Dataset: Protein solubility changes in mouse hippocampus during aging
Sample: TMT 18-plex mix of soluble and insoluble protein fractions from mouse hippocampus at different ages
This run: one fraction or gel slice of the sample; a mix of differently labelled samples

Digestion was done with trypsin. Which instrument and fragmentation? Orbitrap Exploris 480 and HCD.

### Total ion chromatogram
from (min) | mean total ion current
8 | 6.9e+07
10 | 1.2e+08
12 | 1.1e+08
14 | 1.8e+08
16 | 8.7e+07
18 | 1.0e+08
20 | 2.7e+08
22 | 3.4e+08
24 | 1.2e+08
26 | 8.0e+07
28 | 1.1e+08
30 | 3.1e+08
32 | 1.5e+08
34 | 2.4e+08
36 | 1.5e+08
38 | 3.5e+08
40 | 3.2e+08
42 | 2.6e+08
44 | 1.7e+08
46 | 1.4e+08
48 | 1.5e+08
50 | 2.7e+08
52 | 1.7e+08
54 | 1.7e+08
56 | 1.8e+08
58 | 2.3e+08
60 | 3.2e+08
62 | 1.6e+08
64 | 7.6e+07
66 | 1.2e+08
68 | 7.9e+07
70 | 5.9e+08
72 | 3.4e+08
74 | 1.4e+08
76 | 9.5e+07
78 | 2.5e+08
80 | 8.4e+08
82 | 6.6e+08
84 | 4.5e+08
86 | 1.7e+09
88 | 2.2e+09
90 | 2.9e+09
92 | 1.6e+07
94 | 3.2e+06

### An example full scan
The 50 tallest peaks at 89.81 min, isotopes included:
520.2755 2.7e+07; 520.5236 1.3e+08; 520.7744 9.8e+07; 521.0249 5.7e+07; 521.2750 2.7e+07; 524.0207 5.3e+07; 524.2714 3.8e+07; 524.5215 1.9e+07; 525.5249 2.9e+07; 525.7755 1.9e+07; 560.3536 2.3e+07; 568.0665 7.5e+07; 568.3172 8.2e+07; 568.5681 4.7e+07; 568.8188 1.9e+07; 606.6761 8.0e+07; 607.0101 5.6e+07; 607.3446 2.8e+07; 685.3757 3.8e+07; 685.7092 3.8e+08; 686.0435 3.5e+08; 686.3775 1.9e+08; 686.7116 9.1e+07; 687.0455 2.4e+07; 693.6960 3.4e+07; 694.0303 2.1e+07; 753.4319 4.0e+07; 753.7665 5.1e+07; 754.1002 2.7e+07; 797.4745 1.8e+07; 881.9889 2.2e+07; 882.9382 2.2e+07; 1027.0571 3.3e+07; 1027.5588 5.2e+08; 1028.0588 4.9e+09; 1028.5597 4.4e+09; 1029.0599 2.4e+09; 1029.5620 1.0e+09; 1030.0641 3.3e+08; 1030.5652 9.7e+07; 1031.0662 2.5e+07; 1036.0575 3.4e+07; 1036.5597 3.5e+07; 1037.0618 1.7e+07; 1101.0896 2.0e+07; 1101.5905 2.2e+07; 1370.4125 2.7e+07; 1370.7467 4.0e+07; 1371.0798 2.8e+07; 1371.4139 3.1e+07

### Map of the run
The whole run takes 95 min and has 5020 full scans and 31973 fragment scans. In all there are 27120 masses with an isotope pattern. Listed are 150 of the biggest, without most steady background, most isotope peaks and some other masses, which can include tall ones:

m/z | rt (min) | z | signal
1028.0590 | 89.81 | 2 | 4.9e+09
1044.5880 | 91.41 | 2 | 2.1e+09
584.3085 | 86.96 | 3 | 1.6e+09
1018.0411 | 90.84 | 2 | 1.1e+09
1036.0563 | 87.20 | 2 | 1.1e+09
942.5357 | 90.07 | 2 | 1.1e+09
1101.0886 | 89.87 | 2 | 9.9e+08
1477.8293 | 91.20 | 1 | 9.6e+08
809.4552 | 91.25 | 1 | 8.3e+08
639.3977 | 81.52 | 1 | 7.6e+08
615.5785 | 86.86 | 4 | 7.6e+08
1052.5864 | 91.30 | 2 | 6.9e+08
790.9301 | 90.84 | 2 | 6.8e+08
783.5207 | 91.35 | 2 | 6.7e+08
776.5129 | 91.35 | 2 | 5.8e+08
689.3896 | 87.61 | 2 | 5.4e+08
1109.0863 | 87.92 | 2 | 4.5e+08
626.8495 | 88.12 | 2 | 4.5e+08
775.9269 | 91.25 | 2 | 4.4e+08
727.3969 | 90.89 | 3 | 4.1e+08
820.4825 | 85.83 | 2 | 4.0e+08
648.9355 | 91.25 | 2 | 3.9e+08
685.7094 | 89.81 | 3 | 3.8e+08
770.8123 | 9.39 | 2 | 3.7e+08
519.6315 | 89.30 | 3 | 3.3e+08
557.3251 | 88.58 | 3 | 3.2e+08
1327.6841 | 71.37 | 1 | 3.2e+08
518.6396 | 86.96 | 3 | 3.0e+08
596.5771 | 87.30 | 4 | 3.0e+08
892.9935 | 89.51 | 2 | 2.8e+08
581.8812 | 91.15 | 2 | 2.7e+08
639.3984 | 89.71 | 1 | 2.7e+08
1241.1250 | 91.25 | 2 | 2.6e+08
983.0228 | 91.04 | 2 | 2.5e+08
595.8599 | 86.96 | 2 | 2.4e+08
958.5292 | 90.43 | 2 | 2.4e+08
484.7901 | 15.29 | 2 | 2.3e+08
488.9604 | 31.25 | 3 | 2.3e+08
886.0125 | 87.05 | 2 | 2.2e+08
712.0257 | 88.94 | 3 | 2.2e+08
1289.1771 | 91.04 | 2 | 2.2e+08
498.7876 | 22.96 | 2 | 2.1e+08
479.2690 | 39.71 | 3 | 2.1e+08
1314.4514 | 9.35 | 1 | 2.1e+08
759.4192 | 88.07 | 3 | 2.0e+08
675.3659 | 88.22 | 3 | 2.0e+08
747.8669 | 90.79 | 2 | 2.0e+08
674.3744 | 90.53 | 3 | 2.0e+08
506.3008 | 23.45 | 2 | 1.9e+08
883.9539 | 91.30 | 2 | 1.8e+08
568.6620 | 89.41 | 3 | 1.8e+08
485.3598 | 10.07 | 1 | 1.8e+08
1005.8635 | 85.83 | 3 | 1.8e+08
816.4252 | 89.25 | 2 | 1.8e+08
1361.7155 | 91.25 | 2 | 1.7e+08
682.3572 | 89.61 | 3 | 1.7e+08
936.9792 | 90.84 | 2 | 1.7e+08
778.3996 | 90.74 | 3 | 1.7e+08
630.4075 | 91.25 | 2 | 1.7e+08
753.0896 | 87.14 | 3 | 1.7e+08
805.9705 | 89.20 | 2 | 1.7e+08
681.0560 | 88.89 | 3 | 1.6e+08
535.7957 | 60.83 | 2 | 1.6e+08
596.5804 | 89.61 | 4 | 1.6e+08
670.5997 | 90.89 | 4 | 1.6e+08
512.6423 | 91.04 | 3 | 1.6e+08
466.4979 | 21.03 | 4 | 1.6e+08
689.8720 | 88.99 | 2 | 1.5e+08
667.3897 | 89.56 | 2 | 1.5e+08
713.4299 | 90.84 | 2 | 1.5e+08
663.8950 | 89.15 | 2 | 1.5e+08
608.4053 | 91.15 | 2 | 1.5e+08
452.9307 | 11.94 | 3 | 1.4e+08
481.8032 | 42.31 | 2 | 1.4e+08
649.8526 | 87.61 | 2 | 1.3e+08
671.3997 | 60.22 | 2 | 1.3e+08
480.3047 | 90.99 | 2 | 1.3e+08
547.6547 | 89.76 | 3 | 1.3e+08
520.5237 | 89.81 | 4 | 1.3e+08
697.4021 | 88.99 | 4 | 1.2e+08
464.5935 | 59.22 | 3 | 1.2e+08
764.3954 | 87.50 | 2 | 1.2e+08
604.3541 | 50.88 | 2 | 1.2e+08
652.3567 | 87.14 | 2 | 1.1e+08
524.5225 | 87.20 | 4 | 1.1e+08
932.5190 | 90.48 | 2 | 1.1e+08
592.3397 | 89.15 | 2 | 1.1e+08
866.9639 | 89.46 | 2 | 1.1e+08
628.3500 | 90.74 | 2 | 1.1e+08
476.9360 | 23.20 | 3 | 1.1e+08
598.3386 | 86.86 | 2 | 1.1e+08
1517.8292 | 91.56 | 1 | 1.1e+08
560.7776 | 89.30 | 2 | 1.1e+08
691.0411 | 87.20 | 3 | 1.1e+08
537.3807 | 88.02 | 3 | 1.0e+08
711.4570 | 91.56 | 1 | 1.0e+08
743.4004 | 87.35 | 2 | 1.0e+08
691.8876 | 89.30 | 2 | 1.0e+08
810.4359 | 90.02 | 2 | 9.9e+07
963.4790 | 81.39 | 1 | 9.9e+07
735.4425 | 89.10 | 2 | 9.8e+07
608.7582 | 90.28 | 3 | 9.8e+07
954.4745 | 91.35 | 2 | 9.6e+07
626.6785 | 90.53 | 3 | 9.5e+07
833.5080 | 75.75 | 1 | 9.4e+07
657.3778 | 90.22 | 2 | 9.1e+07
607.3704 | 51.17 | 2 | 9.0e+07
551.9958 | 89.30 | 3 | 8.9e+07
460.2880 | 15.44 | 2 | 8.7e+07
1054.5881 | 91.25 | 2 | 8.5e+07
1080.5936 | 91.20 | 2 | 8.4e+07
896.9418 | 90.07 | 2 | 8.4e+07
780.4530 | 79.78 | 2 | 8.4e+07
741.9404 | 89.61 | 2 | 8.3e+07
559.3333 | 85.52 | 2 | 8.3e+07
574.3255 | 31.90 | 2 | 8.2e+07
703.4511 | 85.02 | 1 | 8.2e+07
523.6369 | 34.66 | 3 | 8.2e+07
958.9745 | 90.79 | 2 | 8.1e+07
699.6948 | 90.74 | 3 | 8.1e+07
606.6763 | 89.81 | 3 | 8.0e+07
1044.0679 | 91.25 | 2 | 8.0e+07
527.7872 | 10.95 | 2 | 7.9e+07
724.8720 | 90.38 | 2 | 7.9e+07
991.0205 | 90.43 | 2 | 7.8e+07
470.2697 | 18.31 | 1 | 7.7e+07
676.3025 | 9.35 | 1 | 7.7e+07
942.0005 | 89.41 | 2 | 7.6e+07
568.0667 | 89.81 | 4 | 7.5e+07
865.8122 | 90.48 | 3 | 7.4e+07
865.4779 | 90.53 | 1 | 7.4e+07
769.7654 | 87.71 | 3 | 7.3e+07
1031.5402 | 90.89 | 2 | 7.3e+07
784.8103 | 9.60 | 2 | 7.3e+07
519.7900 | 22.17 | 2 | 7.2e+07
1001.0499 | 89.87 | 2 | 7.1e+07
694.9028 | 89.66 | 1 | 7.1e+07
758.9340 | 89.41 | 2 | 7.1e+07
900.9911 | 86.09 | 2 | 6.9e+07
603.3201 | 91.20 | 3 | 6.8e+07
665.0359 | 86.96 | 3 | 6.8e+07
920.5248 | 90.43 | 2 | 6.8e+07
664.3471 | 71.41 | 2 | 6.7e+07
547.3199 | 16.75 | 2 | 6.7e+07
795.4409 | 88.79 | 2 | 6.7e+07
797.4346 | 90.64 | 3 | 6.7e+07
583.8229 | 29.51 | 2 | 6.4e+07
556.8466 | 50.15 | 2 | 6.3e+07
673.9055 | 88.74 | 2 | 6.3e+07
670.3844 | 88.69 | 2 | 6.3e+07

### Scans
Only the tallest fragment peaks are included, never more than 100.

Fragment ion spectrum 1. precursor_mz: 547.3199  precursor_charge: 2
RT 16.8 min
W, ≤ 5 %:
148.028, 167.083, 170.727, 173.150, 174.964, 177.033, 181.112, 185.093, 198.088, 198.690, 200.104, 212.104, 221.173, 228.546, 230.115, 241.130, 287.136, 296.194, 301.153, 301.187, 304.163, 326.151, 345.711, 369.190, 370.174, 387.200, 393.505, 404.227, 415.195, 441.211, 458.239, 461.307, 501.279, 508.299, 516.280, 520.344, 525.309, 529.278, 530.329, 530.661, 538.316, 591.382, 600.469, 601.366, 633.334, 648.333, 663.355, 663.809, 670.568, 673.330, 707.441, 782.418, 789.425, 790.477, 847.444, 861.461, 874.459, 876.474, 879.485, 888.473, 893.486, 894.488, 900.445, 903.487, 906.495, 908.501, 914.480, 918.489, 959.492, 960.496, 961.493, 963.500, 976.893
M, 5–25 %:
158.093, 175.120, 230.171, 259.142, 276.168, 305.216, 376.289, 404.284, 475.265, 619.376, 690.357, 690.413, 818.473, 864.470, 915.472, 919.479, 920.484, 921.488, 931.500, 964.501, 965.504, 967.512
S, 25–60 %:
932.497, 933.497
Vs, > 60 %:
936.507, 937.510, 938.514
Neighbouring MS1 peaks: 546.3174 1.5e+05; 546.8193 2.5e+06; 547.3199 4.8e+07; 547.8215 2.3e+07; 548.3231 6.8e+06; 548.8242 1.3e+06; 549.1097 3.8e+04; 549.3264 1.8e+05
First choice: (+304.21)-VGSAAQTR (99%)
Protein: ATP synthase F(1) complex subunit alpha, mitochondrial (Atp5f1a, Q03265)
Identified fragments: 158.09 y1-NH3 | 175.12 y1 | 212.10 internal SAA-H2O | 230.12 internal SAA | 259.14 y2-NH3 | 276.17 y2 | 287.14 internal GSAA | 301.15 internal AQT | 305.22 whole tag | 376.29 a1 | 387.20 y3-NH3 | 404.23 y3 | 404.28 b1 | 458.24 y4-NH3 | 461.31 b2 | 475.27 y4 | 520.34 a3 | 529.28 y5-NH3 | 530.33 b3-H2O | 538.32 precursor-H2O++ | 591.38 a4 | 601.37 b4-H2O | 619.38 b4 | 633.33 y6 | 673.33 y7-NH3 | 690.36 y7 | 690.41 b5 | 790.48 a6 | 818.47 b6

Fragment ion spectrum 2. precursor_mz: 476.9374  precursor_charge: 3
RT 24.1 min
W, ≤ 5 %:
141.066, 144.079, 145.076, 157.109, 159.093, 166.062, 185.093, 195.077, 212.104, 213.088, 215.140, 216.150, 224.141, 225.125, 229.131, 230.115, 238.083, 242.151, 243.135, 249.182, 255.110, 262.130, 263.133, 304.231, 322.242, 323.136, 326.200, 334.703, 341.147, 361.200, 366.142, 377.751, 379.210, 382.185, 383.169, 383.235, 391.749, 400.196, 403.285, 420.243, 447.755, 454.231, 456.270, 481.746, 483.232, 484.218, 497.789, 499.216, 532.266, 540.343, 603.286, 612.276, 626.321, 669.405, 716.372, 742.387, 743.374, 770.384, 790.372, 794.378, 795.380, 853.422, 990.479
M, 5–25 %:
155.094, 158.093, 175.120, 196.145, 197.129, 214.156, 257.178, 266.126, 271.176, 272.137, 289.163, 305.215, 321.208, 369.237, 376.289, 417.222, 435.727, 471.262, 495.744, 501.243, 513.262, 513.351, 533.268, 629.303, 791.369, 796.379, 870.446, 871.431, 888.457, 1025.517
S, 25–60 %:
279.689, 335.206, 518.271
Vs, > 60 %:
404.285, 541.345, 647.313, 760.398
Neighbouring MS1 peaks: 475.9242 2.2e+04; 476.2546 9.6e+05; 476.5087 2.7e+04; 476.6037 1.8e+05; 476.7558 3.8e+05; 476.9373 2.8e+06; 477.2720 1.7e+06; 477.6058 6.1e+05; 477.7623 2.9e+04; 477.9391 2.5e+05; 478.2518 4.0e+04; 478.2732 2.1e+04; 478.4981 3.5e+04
First choice: (+304.21)-VHQLETQNR (99%)
Protein: Alpha-internexin (Ina, P46660)
Identified fragments: 157.11 y1-H2O | 158.09 y1-NH3 | 175.12 y1 | 212.10 internal TQ-H2O | 214.16 internal QL-CO | 215.14 internal LE-CO | 225.13 internal LE-H2O | 230.12 internal TQ | 242.15 internal QL | 243.14 internal LE | 266.13 internal HQ | 271.18 b2++ | 272.14 y2-NH3 | 289.16 y2 | 305.22 whole tag | 326.20 b3-H2O++ | 335.21 b3++ | 376.29 a1 | 379.21 internal HQL | 383.24 b4-NH3++ | 391.75 b4++ | 400.20 y3-NH3 | 404.29 b1 | 417.22 y3 | 435.73 y7-H2O++ | 447.76 b5-NH3++ | 456.27 b5++ | 471.26 precursor-NH3+++ | 497.79 b6-H2O++ | 501.24 y4-NH3 | 513.26 y8++ | 513.35 a2 | 518.27 y4 | 541.35 b2 | 629.30 y5-H2O | 647.31 y5 | 669.41 b3 | 742.39 y6-H2O | 743.37 y6-NH3 | 760.40 y6 | 870.45 y7-H2O | 871.43 y7-NH3 | 888.46 y7 | 1025.52 y8

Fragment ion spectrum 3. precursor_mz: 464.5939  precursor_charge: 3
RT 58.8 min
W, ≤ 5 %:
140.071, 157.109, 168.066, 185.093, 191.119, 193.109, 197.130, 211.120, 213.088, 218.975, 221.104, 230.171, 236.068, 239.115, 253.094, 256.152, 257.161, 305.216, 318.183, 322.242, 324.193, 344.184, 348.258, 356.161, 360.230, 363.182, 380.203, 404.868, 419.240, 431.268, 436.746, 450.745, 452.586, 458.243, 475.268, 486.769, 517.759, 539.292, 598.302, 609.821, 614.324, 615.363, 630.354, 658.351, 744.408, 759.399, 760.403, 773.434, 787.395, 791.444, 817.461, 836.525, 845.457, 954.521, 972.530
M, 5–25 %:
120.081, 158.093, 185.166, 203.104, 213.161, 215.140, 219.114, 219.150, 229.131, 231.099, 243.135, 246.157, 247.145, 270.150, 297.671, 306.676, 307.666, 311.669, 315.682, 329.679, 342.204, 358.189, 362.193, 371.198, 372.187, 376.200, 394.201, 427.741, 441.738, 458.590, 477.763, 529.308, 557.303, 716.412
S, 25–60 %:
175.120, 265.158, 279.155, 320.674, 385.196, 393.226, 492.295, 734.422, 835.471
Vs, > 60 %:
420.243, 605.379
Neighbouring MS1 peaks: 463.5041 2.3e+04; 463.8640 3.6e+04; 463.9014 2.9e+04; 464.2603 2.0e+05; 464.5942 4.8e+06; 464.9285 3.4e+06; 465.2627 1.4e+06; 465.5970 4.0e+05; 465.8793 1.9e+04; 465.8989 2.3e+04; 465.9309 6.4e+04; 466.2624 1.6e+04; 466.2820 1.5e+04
First choice: (+304.21)-DHTEIVFAR (99%)
Protein: Sodium/potassium-transporting ATPase subunit alpha-2 (Atp1a2, Q6PIE5)
Identified fragments: 120.08 immonium F | 157.11 y1-H2O | 158.09 y1-NH3 | 175.12 y1 | 185.17 internal IV-CO | 191.12 internal FA-CO | 203.10 internal TE-CO | 211.12 internal HT-CO | 213.09 internal TE-H2O | 213.16 internal IV | 215.14 internal EI-CO | 219.11 internal FA | 219.15 internal VF-CO | 221.10 internal HT-H2O | 229.13 y2-NH3 | 231.10 internal TE | 239.12 internal HT | 243.14 internal EI | 246.16 y2 | 247.15 internal VF | 270.15 b2-H2O++ | 279.16 b2++ | 305.22 whole tag | 318.18 internal VFA | 320.67 b3-H2O++ | 324.19 internal EIV-H2O | 329.68 b3++ | 342.20 internal EIV | 344.18 internal TEI | 360.23 internal IVF | 376.20 y3-NH3 | 385.20 b4-H2O++ | 393.23 y3 | 394.20 b4++ | 420.24 b1 | 431.27 internal IVFA | 441.74 b5-H2O++ | 450.75 b5++ | 458.59 precursor-H2O+++ | 475.27 y4-NH3 | 477.76 y8-H2O++ | 486.77 y8++ | 492.30 y4 | 529.31 a2 | 539.29 b2-H2O | 557.30 b2 | 605.38 y5 | 630.35 a3 | 658.35 b3 | 716.41 y6-H2O | 734.42 y6 | 759.40 a4 | 787.40 b4 | 817.46 y7-H2O | 835.47 y7 | 954.52 y8-H2O | 972.53 y8

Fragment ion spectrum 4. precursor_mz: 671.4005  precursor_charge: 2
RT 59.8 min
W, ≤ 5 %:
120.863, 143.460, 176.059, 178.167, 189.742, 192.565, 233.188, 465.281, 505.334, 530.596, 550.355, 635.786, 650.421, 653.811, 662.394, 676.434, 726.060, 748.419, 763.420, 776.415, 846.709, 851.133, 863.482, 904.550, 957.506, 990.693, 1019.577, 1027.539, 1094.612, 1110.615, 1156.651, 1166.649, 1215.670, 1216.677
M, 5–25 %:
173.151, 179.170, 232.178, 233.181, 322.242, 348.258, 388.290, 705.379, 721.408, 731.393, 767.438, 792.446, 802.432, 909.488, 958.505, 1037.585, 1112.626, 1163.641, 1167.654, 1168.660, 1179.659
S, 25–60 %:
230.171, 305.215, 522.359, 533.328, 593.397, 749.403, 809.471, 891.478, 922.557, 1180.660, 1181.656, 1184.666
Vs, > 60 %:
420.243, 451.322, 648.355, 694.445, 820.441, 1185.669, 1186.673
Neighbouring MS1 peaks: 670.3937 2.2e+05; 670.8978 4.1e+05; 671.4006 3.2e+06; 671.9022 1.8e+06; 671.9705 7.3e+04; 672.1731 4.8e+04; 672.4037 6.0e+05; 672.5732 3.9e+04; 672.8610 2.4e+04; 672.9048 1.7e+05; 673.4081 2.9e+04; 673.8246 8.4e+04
First choice: (+304.21)-DIDTAAK(+304.21) (99%)
Protein: ATP synthase F(0) complex subunit C1, mitochondrial (Atp5mc1, Q9CR84) (or a close relative)
Identified fragments: 305.22 whole tag | 420.24 b1 | 451.32 y1 | 505.33 a2 | 522.36 y2 | 533.33 b2 | 593.40 y3 | 648.36 b3 | 662.39 precursor-H2O++ | 676.43 y4-H2O | 694.45 y4 | 721.41 a4 | 731.39 b4-H2O | 749.40 b4 | 792.45 y5-NH3 | 802.43 b5-H2O | 809.47 y5 | 820.44 b5 | 863.48 a6 | 891.48 b6 | 904.55 y6-H2O | 922.56 y6

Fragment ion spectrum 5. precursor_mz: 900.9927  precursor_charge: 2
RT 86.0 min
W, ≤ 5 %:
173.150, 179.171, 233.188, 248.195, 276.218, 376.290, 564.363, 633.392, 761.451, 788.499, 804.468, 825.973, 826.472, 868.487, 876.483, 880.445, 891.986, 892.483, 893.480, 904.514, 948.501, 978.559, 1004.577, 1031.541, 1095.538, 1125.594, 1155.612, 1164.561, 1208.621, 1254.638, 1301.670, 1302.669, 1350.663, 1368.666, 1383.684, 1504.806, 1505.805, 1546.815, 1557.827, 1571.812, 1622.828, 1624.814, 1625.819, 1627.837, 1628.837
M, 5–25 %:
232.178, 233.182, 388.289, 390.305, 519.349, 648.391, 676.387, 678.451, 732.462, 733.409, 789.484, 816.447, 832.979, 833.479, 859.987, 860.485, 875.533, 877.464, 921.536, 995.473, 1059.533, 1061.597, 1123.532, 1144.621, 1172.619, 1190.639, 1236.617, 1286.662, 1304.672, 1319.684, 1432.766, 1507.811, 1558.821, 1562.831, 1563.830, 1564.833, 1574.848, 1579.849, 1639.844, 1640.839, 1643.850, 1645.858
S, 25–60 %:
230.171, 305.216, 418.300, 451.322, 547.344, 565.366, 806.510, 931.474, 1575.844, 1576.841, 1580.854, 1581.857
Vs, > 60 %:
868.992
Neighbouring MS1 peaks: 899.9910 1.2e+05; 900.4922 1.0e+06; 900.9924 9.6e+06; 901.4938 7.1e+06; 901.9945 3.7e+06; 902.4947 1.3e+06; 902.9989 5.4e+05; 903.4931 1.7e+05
First choice: (+304.21)-IEEGM(+15.99)DQINK(+304.21) (99%)
Protein: Synaptosomal-associated protein 25 (Snap25, P60879) (or a close relative)
Identified fragments: 305.22 whole tag | 390.31 a1 | 418.30 b1 | 451.32 y1 | 519.35 a2 | 547.34 b2 | 565.37 y2 | 648.39 a3 | 676.39 b3 | 678.45 y3 | 733.41 b4 | 788.50 y4-H2O | 789.48 y4-NH3 | 806.51 y4 | 816.45 b5-CH4SO | 868.99 precursor-CH4SO++ | 880.45 b5 | 891.99 precursor-H2O++ | 892.48 precursor-NH3++ | 904.51 y5-NH3 | 921.54 y5 | 931.47 b6-CH4SO | 995.47 b6 | 1004.58 y6-CH4SO | 1059.53 b7-CH4SO | 1061.60 y7-CH4SO | 1095.54 a7 | 1123.53 b7 | 1125.59 y7 | 1172.62 b8-CH4SO | 1190.64 y8-CH4SO | 1208.62 a8 | 1236.62 b8 | 1254.64 y8 | 1286.66 b9-CH4SO | 1319.68 y9-CH4SO | 1350.66 b9 | 1383.68 y9

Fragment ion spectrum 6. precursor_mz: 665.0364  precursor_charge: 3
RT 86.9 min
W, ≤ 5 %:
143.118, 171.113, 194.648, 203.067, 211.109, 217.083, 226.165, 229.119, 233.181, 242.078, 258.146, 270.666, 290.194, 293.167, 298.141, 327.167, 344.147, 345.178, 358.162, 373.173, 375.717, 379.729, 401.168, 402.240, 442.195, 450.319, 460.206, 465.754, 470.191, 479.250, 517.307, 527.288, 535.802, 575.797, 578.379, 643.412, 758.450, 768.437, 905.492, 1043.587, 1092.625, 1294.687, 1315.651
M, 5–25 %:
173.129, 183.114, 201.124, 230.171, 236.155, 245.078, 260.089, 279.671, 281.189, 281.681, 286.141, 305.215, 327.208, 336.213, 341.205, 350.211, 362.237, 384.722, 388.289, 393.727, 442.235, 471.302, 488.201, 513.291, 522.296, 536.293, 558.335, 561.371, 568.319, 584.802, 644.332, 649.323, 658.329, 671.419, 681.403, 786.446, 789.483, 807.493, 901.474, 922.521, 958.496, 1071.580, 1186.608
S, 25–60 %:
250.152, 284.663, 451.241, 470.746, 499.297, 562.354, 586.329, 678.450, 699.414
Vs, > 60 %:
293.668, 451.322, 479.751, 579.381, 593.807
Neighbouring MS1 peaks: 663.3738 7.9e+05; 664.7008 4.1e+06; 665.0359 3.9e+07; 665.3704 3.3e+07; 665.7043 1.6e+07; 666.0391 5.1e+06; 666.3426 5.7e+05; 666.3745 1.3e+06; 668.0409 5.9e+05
First choice: (+304.21)-GHSLSDGLDEVQK(+304.21) (99%)
Protein: Metaxin-2 (Mtx2, O88441)
Identified fragments: 143.12 internal GL-CO | 171.11 internal GL | 173.13 internal SL-CO | 183.11 internal SL-H2O | 201.12 internal SL | 203.07 internal SD | 217.08 internal DE-CO | 226.17 y1++ | 229.12 internal LD | 242.08 internal SDG-H2O | 245.08 internal DE | 250.15 b2++ | 260.09 internal SDG | 281.68 y2-NH3++ | 284.66 b3-H2O++ | 286.14 internal DGL | 290.19 y2++ | 293.67 b3++ | 305.22 whole tag | 341.21 b4-H2O++ | 344.15 internal DEV | 350.21 b4++ | 358.16 internal LDE | 362.24 b1 | 373.17 internal LSDG | 384.72 b5-H2O++ | 393.73 b5++ | 401.17 internal DGLD | 442.24 b6-H2O++ | 451.24 b6++ | 451.32 y1 | 470.75 b7-H2O++ | 471.30 a2 | 479.75 b7++ | 499.30 b2 | 527.29 b8-H2O++ | 536.29 b8++ | 558.34 a3 | 561.37 y2-H2O | 562.35 y2-NH3 | 568.32 b3-H2O | 579.38 y2 | 584.80 b9-H2O++ | 586.33 b3 | 593.81 b9++ | 649.32 b10-H2O++ | 658.33 b10++ | 671.42 a4 | 678.45 y3 | 681.40 b4-H2O | 699.41 b4 | 758.45 a5 | 768.44 b5-H2O | 786.45 b5 | 789.48 y4-H2O | 807.49 y4 | 901.47 b6 | 905.49 y5-NH3 | 922.52 y5 | 958.50 b7 | 1043.59 a8 | 1071.58 b8 | 1092.63 y7 | 1186.61 b9 | 1294.69 y9 | 1315.65 b10

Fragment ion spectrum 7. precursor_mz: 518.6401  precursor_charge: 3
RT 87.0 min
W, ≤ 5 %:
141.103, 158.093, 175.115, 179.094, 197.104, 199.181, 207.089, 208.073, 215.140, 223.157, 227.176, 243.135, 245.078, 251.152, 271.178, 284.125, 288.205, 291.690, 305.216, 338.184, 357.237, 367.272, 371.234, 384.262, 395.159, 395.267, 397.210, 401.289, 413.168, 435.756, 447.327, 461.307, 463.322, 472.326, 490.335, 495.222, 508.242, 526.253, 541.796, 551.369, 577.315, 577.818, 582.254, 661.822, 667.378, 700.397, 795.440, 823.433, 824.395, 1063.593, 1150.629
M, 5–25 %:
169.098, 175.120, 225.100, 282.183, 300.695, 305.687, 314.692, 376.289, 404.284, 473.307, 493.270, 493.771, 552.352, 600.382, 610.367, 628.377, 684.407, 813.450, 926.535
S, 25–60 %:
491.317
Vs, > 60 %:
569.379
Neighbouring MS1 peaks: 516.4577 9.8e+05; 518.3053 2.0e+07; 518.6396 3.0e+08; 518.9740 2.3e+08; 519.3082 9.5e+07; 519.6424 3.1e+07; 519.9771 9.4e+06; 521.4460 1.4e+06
First choice: (+304.21)-VSHIEDPALIR (99%)
Protein: NADH dehydrogenase [ubiquinone] 1 beta subcomplex subunit 4 (Ndufb4, Q9CQC7)
Identified fragments: 141.10 internal PA-CO | 158.09 y1-NH3 | 169.10 internal PA | 175.12 y1 | 197.10 internal SH-CO | 199.18 internal LI-CO | 207.09 internal SH-H2O | 215.14 internal IE-CO | 223.16 internal HI-CO | 225.10 internal SH | 227.18 internal LI | 243.14 internal IE | 245.08 internal ED | 251.15 internal HI | 271.18 y2-NH3 | 282.18 internal PAL | 284.13 internal DPA | 288.21 y2 | 305.22 whole tag | 305.69 b3-H2O++ | 314.69 b3++ | 338.18 internal SHI | 371.23 b4++ | 376.29 a1 | 384.26 y3-NH3 | 395.27 internal PALI | 397.21 internal DPAL | 401.29 y3 | 404.28 b1 | 413.17 internal EDPA | 435.76 b5++ | 463.32 a2 | 472.33 y4 | 473.31 b2-H2O | 491.32 b2 | 493.27 b6++ | 493.77 b6++ isotope | 495.22 internal HIED | 541.80 b7++ | 552.35 y5-NH3 | 569.38 y5 | 577.32 b8++ | 577.82 b8++ isotope | 600.38 a3 | 610.37 b3-H2O | 628.38 b3 | 667.38 y6-NH3 | 684.41 y6 | 795.44 y7-H2O | 813.45 y7 | 926.54 y8 | 1063.59 y9 | 1150.63 y10

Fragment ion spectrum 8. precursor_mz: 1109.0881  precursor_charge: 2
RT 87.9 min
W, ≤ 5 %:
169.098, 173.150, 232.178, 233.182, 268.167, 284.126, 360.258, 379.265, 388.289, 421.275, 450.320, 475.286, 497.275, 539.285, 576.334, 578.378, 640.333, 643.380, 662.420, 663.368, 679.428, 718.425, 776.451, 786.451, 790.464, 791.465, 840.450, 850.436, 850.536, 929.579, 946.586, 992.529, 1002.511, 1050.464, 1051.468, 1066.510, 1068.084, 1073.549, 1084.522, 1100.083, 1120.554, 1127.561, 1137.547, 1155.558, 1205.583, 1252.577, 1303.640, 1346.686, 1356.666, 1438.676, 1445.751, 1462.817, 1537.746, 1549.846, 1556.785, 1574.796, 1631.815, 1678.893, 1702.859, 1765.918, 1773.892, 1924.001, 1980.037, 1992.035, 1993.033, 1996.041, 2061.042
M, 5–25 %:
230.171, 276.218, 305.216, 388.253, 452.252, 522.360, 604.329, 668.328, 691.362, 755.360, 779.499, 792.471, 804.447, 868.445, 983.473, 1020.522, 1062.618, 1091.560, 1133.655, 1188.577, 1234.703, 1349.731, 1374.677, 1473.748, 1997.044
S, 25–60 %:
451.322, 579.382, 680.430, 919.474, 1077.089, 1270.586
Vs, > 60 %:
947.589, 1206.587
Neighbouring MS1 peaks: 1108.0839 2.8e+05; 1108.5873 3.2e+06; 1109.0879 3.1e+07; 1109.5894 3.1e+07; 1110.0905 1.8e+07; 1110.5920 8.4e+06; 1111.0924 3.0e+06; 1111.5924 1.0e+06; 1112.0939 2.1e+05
First choice: (+304.21)-M(+15.99)SESLDTADPAVTGAK(+304.21) (99%)
Protein: Ras-related protein Rab-3A (Rab3a, P63011)
Identified fragments: 169.10 internal PA | 268.17 internal PAV | 284.13 internal ADP | 305.22 whole tag | 451.32 y1 | 452.25 b1 | 475.29 b2-CH4SO | 497.28 internal PAVTGA | 522.36 y2 | 539.29 b2 | 579.38 y3 | 604.33 b3-CH4SO | 640.33 a3 | 662.42 y4-H2O | 668.33 b3 | 680.43 y4 | 691.36 b4-CH4SO | 755.36 b4 | 779.50 y5 | 804.45 b5-CH4SO | 840.45 a5 | 850.44 b5-H2O | 850.54 y6 | 868.45 b5 | 919.47 b6-CH4SO | 929.58 y7-H2O | 947.59 y7 | 983.47 b6 | 1020.52 b7-CH4SO | 1062.62 y8 | 1066.51 b7-H2O | 1077.09 precursor-CH4SO++ | 1084.52 b7 | 1091.56 b8-CH4SO | 1100.08 precursor-H2O++ | 1127.56 a8 | 1133.66 y9 | 1137.55 b8-H2O | 1155.56 b8 | 1206.59 b9-CH4SO | 1234.70 y10 | 1252.58 b9-H2O | 1270.59 b9 | 1303.64 b10-CH4SO | 1349.73 y11 | 1374.68 b11-CH4SO | 1438.68 b11 | 1462.82 y12 | 1473.75 b12-CH4SO | 1537.75 b12 | 1549.85 y13 | 1574.80 b13-CH4SO | 1631.82 b14-CH4SO | 1678.89 y14 | 1702.86 b15-CH4SO | 1765.92 y15

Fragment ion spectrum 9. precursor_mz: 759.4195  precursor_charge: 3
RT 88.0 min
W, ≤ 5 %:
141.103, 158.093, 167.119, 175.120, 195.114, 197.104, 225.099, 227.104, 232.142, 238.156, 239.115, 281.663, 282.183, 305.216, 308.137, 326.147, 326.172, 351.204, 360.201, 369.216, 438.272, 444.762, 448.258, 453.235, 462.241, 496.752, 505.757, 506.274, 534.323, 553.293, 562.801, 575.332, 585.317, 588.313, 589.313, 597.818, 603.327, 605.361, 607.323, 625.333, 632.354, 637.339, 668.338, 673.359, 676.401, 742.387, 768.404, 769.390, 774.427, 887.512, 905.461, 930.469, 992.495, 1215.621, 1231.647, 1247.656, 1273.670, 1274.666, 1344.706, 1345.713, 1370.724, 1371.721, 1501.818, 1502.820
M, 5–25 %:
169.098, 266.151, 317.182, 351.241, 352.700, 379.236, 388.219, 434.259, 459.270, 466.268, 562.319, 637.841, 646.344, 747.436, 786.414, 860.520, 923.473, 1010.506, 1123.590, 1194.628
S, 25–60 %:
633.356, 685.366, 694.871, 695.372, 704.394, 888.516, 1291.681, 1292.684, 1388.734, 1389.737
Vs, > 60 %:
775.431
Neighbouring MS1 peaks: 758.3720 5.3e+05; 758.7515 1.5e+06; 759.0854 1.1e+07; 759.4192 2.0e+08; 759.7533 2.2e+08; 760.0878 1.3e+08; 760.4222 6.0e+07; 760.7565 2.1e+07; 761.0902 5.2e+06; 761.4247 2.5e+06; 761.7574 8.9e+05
First choice: (+304.21)-EQAAALPPALSHTPEVQGR (99%)
Protein: Spectrin beta chain (Sptbn2, Q68FG2)
Identified fragments: 141.10 internal PA-CO | 158.09 y1-NH3 | 167.12 internal PP-CO | 169.10 internal PA | 175.12 y1 | 195.11 internal PP | 197.10 internal SH-CO | 225.10 internal SH | 227.10 internal PE | 232.14 y2 | 239.12 internal HT | 266.15 internal PPA | 282.18 internal ALP | 305.22 whole tag | 308.14 internal SHT-H2O | 326.15 internal SHT | 326.17 internal PEV | 360.20 y3 | 369.22 internal PALS | 379.24 internal ALPP | 434.26 b1 | 453.24 y8-H2O++ | 459.27 y4 | 462.24 y8++ | 466.27 internal PPALS | 496.75 y9-H2O++ | 505.76 y9++ | 506.27 internal PALSH | 534.32 a2 | 553.29 y10-H2O++ | 562.32 b2 | 588.31 y5 | 597.82 y11++ | 603.33 internal PPALSH | 605.36 a3 | 607.32 internal PALSHT | 633.36 b3 | 637.34 y12-H2O++ | 637.84 y12-H2O++ isotope | 646.34 y12++ | 668.34 y6-NH3 | 676.40 a4 | 685.37 y6 | 694.87 y13++ | 695.37 y13++ isotope | 704.39 b4 | 747.44 a5 | 768.40 y7-H2O | 769.39 y7-NH3 | 775.43 b5 | 786.41 y7 | 860.52 a6 | 888.52 b6 | 905.46 y8-H2O | 923.47 y8 | 992.50 y9-H2O | 1010.51 y9 | 1123.59 y10 | 1194.63 y11 | 1273.67 y12-H2O | 1274.67 y12-NH3 | 1291.68 y12 | 1292.68 y12 isotope | 1370.72 y13-H2O | 1371.72 y13-H2O isotope | 1388.73 y13 | 1389.74 y13 isotope | 1501.82 y14 | 1502.82 y14 isotope

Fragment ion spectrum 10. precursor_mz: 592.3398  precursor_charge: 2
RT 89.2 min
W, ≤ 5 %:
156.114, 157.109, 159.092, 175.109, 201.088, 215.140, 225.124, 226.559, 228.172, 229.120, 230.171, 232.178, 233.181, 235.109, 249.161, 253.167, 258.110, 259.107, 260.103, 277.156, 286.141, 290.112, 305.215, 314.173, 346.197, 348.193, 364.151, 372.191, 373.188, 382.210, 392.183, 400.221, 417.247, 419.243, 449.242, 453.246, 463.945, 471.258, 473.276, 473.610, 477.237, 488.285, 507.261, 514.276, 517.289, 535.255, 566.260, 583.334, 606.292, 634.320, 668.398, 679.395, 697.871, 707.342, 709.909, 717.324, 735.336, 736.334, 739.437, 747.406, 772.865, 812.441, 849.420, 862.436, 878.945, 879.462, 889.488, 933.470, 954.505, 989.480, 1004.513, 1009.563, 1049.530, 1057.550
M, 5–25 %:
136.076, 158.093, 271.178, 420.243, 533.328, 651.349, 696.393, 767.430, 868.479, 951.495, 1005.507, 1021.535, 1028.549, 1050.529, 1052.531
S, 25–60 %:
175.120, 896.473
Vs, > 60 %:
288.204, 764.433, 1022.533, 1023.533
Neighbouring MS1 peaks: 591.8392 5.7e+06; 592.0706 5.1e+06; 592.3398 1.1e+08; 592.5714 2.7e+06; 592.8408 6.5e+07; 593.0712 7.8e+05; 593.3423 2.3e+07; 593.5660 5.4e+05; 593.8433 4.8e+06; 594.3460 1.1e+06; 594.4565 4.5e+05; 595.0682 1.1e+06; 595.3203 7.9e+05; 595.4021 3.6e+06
First choice: (+304.21)-DLYAELR (99%)
Protein: Glypican-1 (Gpc1, Q9QZF2)
Identified fragments: 136.08 immonium Y | 157.11 y1-H2O | 158.09 y1-NH3 | 175.12 y1 | 201.09 internal AE | 235.11 internal YA | 249.16 internal LY-CO | 271.18 y2-NH3 | 277.16 internal LY | 288.20 y2 | 305.22 whole tag | 314.17 internal AEL | 348.19 internal LYA | 364.15 internal YAE | 400.22 y3-NH3 | 417.25 y3 | 420.24 b1 | 471.26 y4-NH3 | 477.24 internal LYAE | 488.29 y4 | 533.33 b2 | 583.33 precursor-H2O++ | 634.32 y5-NH3 | 651.35 y5 | 668.40 a3 | 696.39 b3 | 739.44 a4 | 747.41 y6-NH3 | 764.43 y6 | 767.43 b4 | 868.48 a5 | 896.47 b5 | 1009.56 b6

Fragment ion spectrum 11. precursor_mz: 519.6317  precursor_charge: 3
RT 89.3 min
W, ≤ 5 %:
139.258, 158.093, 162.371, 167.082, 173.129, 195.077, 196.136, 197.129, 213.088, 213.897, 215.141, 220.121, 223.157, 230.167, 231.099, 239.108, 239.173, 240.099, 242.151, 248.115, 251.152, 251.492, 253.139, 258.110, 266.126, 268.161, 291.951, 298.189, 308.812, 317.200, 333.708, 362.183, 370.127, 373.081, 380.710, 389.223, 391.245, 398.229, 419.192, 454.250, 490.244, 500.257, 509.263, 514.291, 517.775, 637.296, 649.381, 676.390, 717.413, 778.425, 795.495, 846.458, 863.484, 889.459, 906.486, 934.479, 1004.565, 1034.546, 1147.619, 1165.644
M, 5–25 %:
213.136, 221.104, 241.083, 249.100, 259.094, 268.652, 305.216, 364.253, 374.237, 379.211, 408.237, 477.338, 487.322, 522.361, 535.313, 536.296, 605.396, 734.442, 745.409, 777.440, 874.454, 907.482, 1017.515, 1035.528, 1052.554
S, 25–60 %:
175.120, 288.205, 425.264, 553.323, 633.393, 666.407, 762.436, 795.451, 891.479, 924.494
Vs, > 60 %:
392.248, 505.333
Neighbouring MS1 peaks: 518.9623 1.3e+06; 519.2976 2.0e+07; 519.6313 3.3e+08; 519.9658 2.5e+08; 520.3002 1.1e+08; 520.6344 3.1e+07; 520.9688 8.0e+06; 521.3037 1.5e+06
First choice: (+304.21)-SIQEELQHLR (99%)
Protein: Plectin (Plec, Q9QXS1)
Identified fragments: 158.09 y1-NH3 | 175.12 y1 | 213.14 y3++ | 223.16 internal HL-CO | 231.10 internal EE-CO | 240.10 internal QE-H2O | 241.08 internal EE-H2O | 242.15 internal IQ | 251.15 internal HL | 258.11 internal QE | 259.09 internal EE | 266.13 internal QH | 268.65 y4-NH3++ | 288.21 y2 | 305.22 whole tag | 333.71 y5++ | 364.25 a1 | 379.21 internal LQH | 389.22 y6-H2O++ | 392.25 b1 | 398.23 y6++ | 408.24 y3-NH3 | 425.26 y3 | 477.34 a2 | 487.32 b2-H2O | 505.33 b2 | 517.78 y8-H2O++ | 535.31 y4-H2O | 536.30 y4-NH3 | 553.32 y4 | 605.40 a3 | 633.39 b3 | 649.38 y5-NH3 | 666.41 y5 | 734.44 a4 | 745.41 b4-NH3 | 762.44 b4 | 777.44 y6-H2O | 778.43 y6-NH3 | 795.45 y6 | 863.48 a5 | 874.45 b5-NH3 | 891.48 b5 | 906.49 y7-H2O | 907.48 y7-H2O isotope | 924.49 y7 | 1004.57 b6 | 1034.55 y8-H2O | 1035.53 y8-NH3 | 1052.55 y8 | 1147.62 y9-H2O | 1165.64 y9

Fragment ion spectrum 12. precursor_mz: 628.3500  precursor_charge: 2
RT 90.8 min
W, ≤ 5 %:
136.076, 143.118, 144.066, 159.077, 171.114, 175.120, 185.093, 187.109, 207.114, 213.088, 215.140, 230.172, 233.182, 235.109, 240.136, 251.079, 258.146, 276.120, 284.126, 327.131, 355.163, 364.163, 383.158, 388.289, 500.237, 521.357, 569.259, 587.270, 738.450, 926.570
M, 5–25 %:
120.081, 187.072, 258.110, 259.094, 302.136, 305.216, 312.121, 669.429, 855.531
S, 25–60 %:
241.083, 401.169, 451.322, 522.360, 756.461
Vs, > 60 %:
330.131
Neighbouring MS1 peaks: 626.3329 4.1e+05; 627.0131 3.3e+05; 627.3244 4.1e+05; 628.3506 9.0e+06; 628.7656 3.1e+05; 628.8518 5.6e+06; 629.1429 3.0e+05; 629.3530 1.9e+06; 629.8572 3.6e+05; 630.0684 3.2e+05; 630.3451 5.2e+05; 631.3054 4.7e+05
First choice: (+42.01)-TDAAVSFAK(+304.21) (99%)
Protein: ADP/ATP translocase 2 (Slc25a5, P51881)
Identified fragments: 120.08 immonium F | 143.12 internal AV-CO | 144.07 b1 | 159.08 internal DA-CO | 171.11 internal AV | 187.07 internal DA | 187.11 internal VS | 207.11 internal SF-CO | 235.11 internal SF | 240.14 internal AVS-H2O | 241.08 b2-H2O | 258.11 internal DAA | 258.15 internal AVS | 259.09 b2 | 302.14 a3 | 305.22 whole tag | 312.12 b3-H2O | 330.13 b3 | 383.16 b4-H2O | 401.17 b4 | 451.32 y1 | 500.24 b5 | 522.36 y2 | 569.26 b6-H2O | 587.27 b6 | 669.43 y3 | 738.45 y4-H2O | 756.46 y4 | 855.53 y5 | 926.57 y6

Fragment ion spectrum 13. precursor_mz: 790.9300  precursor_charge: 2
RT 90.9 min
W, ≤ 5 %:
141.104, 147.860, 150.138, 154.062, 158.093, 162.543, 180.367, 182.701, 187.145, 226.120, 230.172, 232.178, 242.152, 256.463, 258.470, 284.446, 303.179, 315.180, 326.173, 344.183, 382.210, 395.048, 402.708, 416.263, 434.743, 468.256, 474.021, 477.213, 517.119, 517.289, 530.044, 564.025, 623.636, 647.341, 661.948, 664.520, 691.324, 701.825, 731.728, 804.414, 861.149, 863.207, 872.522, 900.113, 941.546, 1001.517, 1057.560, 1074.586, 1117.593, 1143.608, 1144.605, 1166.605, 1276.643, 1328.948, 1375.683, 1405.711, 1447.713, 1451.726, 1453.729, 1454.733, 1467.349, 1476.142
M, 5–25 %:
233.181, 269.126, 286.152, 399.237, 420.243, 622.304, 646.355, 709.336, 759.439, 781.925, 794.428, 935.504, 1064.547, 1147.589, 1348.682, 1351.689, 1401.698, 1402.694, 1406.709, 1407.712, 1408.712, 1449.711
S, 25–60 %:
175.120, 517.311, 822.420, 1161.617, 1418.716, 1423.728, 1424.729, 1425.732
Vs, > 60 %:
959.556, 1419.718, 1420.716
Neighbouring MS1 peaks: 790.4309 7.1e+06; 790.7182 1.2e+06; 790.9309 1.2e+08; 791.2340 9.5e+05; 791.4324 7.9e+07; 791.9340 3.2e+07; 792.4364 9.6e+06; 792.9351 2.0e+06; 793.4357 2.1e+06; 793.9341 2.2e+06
First choice: (+304.21)-DSDSILETLQR (99%)
Protein: NADH dehydrogenase [ubiquinone] flavoprotein 2, mitochondrial (Ndufv2, Q9D6J6)
Identified fragments: 158.09 y1-NH3 | 175.12 y1 | 242.15 internal LQ | 286.15 y2-NH3 | 303.18 y2 | 326.17 internal LET-H2O | 344.18 internal LET | 399.24 y3-NH3 | 416.26 y3 | 420.24 b1 | 517.31 y4 | 622.30 b3 | 646.36 y5 | 691.32 b4-H2O | 709.34 b4 | 759.44 y6 | 781.93 precursor-H2O++ | 794.43 a5 | 804.41 b5-H2O | 822.42 b5 | 872.52 y7 | 935.50 b6 | 941.55 y8-H2O | 959.56 y8 | 1057.56 y9-NH3 | 1064.55 b7 | 1074.59 y9 | 1143.61 y10-H2O | 1144.61 y10-H2O isotope | 1147.59 b8-H2O | 1161.62 y10

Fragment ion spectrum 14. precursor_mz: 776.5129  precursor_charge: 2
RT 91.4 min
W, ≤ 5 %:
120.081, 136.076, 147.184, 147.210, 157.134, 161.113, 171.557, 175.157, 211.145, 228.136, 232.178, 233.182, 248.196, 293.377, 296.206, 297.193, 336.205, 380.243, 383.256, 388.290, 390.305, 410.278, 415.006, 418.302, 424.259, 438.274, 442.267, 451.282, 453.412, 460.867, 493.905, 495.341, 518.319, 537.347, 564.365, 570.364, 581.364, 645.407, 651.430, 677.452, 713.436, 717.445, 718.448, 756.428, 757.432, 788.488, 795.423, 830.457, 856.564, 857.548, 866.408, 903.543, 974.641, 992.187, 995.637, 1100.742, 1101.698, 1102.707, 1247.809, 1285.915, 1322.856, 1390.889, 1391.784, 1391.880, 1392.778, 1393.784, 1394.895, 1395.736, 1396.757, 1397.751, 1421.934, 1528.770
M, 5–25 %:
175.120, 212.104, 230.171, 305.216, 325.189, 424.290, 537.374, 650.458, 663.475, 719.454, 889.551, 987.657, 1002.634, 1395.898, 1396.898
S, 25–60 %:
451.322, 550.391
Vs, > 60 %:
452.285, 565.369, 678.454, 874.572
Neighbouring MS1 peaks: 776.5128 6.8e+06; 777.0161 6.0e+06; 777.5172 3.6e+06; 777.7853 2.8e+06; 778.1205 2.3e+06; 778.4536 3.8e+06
First choice: (+304.21)-FIIPNIVK(+304.21) (98%)
Protein: L-lactate dehydrogenase A chain (Ldha, P06151)
Identified fragments: 120.08 immonium F | 211.15 internal IP | 212.10 internal PN | 228.14 internal NI | 305.22 whole tag | 325.19 internal IPN | 424.26 internal PNIV | 424.29 a1 | 438.27 internal IIPN | 451.32 y1 | 452.29 b1 | 537.37 a2 | 550.39 y2 | 565.37 b2 | 650.46 a3 | 663.48 y3 | 678.45 b3 | 857.55 y5-NH3 | 874.57 y5 | 889.55 b5 | 974.64 a6 | 987.66 y6 | 1002.63 b6 | 1100.74 y7 | 1101.70 b7

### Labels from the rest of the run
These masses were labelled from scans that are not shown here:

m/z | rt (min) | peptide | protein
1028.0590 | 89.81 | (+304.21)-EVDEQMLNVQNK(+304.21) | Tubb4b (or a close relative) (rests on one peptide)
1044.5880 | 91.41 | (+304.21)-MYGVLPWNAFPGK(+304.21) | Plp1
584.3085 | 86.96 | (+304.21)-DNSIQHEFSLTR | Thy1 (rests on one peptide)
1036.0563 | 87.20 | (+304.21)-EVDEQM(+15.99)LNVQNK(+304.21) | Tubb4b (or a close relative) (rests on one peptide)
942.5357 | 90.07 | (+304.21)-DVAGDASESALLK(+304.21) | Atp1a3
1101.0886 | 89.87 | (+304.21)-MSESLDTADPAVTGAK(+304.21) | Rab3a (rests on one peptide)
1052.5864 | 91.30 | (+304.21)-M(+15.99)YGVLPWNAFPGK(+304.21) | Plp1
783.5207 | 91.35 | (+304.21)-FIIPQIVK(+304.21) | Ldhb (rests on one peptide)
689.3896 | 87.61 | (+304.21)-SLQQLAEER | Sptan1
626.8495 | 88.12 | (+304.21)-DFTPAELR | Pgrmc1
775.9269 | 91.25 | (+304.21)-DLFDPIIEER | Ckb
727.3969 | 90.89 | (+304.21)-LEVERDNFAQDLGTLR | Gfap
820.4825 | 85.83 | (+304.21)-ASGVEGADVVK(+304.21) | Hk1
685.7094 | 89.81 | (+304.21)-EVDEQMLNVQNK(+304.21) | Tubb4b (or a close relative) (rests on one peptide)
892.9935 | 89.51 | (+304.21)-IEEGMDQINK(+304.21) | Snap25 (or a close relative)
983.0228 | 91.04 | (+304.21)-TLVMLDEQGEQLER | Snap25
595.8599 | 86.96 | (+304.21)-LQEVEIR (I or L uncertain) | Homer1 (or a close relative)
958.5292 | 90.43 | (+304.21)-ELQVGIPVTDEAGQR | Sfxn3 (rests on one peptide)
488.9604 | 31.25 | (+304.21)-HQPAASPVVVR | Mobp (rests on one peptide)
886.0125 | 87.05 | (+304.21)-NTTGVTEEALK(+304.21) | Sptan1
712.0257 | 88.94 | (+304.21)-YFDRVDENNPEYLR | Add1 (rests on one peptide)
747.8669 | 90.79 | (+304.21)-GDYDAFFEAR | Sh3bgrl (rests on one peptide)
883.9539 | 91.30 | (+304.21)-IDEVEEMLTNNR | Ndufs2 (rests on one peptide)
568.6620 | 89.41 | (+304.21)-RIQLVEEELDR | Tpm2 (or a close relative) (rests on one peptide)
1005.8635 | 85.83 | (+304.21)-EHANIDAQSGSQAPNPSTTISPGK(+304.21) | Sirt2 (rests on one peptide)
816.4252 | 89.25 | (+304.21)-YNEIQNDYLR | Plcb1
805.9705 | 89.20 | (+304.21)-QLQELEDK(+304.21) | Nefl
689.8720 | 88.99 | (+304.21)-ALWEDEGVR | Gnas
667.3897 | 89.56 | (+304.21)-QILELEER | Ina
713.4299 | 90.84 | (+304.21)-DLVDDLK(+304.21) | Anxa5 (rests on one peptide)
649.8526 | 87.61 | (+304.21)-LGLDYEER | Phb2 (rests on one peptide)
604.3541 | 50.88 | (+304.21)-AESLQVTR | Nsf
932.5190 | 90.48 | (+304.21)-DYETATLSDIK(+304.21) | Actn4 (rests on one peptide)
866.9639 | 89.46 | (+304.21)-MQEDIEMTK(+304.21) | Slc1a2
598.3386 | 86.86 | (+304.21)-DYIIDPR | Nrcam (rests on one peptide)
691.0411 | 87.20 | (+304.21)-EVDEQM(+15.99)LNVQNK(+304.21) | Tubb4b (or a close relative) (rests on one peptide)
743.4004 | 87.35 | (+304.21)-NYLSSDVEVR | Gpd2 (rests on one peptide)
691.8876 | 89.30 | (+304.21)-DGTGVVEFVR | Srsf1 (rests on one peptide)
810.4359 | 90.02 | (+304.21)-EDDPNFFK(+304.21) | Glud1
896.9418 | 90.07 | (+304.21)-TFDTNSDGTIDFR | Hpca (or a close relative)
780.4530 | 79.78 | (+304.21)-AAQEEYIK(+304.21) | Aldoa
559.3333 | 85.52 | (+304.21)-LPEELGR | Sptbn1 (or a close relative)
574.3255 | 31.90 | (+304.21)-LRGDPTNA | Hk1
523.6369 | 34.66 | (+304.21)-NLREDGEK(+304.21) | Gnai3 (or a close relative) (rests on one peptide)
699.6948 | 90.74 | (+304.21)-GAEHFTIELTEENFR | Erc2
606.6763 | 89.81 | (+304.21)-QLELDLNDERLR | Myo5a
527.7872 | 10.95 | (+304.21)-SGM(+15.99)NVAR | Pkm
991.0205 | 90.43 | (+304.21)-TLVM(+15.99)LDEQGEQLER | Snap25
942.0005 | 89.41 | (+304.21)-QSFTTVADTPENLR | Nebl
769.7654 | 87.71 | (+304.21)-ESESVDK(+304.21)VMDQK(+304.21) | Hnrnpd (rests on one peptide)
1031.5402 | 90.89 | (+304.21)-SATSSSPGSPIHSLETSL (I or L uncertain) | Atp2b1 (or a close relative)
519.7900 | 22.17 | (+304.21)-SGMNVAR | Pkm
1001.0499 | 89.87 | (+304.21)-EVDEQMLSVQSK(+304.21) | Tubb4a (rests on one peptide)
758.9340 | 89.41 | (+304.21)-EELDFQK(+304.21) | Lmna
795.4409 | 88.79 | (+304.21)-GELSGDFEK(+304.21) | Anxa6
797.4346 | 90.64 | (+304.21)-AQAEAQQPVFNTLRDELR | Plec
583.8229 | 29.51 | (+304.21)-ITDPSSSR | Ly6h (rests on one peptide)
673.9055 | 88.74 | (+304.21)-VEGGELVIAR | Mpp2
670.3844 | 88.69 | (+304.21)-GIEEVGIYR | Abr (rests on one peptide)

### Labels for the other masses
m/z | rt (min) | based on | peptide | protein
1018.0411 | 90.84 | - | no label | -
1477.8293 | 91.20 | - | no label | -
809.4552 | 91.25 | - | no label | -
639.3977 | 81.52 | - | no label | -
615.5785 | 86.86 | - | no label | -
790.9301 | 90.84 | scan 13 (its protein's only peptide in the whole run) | (+304.21)-DSDSILETLQR | Ndufv2 (rests on one peptide)
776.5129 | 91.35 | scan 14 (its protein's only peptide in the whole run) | (+304.21)-FIIPNIVK(+304.21) | Ldha (rests on one peptide)
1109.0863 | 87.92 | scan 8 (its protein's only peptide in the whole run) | (+304.21)-M(+15.99)SESLDTADPAVTGAK(+304.21) | Rab3a (rests on one peptide)
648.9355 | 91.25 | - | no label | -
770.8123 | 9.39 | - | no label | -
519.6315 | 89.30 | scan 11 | (+304.21)-SIQEELQHLR | Plec
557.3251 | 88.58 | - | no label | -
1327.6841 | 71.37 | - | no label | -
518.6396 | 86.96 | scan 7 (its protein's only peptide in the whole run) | (+304.21)-VSHIEDPALIR | Ndufb4 (rests on one peptide)
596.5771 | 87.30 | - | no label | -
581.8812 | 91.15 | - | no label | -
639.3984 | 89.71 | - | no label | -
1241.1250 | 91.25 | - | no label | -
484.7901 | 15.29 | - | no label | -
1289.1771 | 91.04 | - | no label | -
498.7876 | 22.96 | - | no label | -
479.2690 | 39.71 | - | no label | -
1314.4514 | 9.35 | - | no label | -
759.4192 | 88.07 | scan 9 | (+304.21)-EQAAALPPALSHTPEVQGR | Sptbn2
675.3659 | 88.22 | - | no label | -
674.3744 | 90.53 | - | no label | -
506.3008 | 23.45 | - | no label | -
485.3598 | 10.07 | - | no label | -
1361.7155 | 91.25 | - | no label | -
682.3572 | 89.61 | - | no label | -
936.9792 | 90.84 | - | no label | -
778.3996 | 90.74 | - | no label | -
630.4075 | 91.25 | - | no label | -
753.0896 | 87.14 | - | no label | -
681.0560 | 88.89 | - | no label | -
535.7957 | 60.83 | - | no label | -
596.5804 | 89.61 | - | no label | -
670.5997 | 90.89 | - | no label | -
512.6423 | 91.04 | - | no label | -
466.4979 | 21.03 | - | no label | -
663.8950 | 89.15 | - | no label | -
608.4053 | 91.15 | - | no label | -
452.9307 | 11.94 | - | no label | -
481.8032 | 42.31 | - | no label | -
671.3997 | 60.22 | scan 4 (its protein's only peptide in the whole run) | (+304.21)-DIDTAAK(+304.21) | Atp5mc1 (or a close relative) (rests on one peptide)
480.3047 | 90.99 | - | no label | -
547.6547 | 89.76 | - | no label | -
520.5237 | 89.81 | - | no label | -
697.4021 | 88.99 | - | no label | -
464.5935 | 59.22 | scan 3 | (+304.21)-DHTEIVFAR | Atp1a2
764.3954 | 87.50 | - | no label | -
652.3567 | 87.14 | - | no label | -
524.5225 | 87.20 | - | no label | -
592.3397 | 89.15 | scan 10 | (+304.21)-DLYAELR | Gpc1
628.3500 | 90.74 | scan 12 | (+42.01)-TDAAVSFAK(+304.21) | Slc25a5
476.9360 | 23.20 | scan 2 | (+304.21)-VHQLETQNR | Ina
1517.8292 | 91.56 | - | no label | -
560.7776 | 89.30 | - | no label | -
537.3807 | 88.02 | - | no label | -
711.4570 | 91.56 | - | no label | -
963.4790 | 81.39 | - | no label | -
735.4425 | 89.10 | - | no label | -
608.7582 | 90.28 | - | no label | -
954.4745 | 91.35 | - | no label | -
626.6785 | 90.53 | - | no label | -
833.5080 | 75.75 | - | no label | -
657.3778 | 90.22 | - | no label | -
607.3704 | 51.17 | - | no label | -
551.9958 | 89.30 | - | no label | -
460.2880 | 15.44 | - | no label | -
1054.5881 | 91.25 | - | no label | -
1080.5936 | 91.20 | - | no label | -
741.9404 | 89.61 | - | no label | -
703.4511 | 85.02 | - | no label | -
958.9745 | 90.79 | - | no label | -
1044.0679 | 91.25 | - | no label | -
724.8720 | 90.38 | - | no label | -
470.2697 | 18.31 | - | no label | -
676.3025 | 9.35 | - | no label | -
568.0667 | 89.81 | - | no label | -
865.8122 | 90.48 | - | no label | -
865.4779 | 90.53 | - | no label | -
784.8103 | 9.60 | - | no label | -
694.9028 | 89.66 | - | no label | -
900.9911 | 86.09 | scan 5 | (+304.21)-IEEGM(+15.99)DQINK(+304.21) | Snap25 (or a close relative)
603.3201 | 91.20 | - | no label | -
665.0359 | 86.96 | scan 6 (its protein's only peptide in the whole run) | (+304.21)-GHSLSDGLDEVQK(+304.21) | Mtx2 (rests on one peptide)
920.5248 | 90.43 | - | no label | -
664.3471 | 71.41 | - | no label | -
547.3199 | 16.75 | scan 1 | (+304.21)-VGSAAQTR | Atp5f1a
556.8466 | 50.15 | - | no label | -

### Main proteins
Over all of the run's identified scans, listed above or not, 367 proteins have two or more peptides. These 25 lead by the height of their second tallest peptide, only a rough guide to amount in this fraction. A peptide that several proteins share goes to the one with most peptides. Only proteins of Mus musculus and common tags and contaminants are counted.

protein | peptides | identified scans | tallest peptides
Synaptosomal-associated protein 25 (Snap25, P60879) | 5 | 11 | 2.8e+08 2.5e+08 4.5e+06
Spectrin alpha chain, non-erythrocytic 1 (Sptan1, P16546) | 6 | 15 | 5.4e+08 2.2e+08 8.1e+06
Alpha-internexin (Ina, P46660) | 3 | 18 | 1.5e+08 1.1e+08 8.3e+05
Hexokinase-1 (Hk1, P17710) | 3 | 9 | 4.0e+08 8.2e+07 6.3e+05
Vesicle-fusing ATPase (Nsf, P46460) | 6 | 13 | 1.2e+08 7.8e+07 1.7e+07
Plectin (Plec, Q9QXS1) | 16 | 28 | 3.3e+08 6.7e+07 5.4e+07
Spectrin beta chain, non-erythrocytic 1 (Sptbn1, Q62261) | 14 | 30 | 8.3e+07 4.9e+07 2.9e+07
Catenin delta-2 (Ctnnd2, O35927) | 6 | 25 | 5.3e+07 4.8e+07 6.9e+06
Glial fibrillary acidic protein (Gfap, P03995) | 5 | 10 | 4.1e+08 4.2e+07 4.0e+07
Plasma membrane calcium-transporting ATPase 1 (Atp2b1, G5E829) | 5 | 18 | 7.3e+07 4.1e+07 3.7e+07
Dihydropyrimidinase-related protein 2 (Dpysl2, A0AAQ4VMY7) | 3 | 3 | 5.1e+07 3.7e+07 4.0e+05
Pyruvate kinase PKM (Pkm, P52480) | 2 | 10 | 7.9e+07 3.4e+07
Dynamin-1-like protein (Dnm1l, Q8K1M6) | 4 | 5 | 4.5e+07 2.9e+07 2.3e+06
Dynamin-1 (Dnm1, P39053) | 6 | 16 | 4.1e+07 2.7e+07 2.7e+07
Apolipoprotein E (Apoe, P08226) | 2 | 10 | 6.2e+07 2.6e+07
Insulin-degrading enzyme (Ide, Q8CGB9) | 3 | 3 | 2.8e+07 2.5e+07 2.9e+05
Contactin-1 (Cntn1, P12960) | 4 | 40 | 3.7e+07 2.4e+07 1.5e+07
Fructose-bisphosphate aldolase C (Aldoc, P05063) | 4 | 23 | 2.3e+07 2.2e+07 5.9e+06
1-phosphatidylinositol 4,5-bisphosphate phosphodiesterase beta-1 (Plcb1, Q9Z1B3) | 4 | 9 | 1.8e+08 2.1e+07 1.4e+06
Glutamate dehydrogenase 1, mitochondrial (Glud1, P26443) | 2 | 2 | 9.9e+07 2.1e+07
Serine/threonine-protein phosphatase 2A 65 kDa regulatory subunit A alpha isoform (Ppp2r1a, Q76MZ3) | 2 | 10 | 5.5e+07 2.0e+07
Non-selective voltage-gated ion channel VDAC1 (Vdac1, Q60932) | 2 | 3 | 4.4e+08 2.0e+07
Microtubule-associated protein 2 (Map2, P20357) | 6 | 18 | 4.9e+07 1.9e+07 1.9e+07
LIM zinc-binding domain-containing Nebulette (Nebl, Q9DC07) | 2 | 11 | 7.6e+07 1.9e+07
Membrane-associated progesterone receptor component 1 (Pgrmc1, O55022) | 3 | 4 | 4.5e+08 1.9e+07 4.7e+05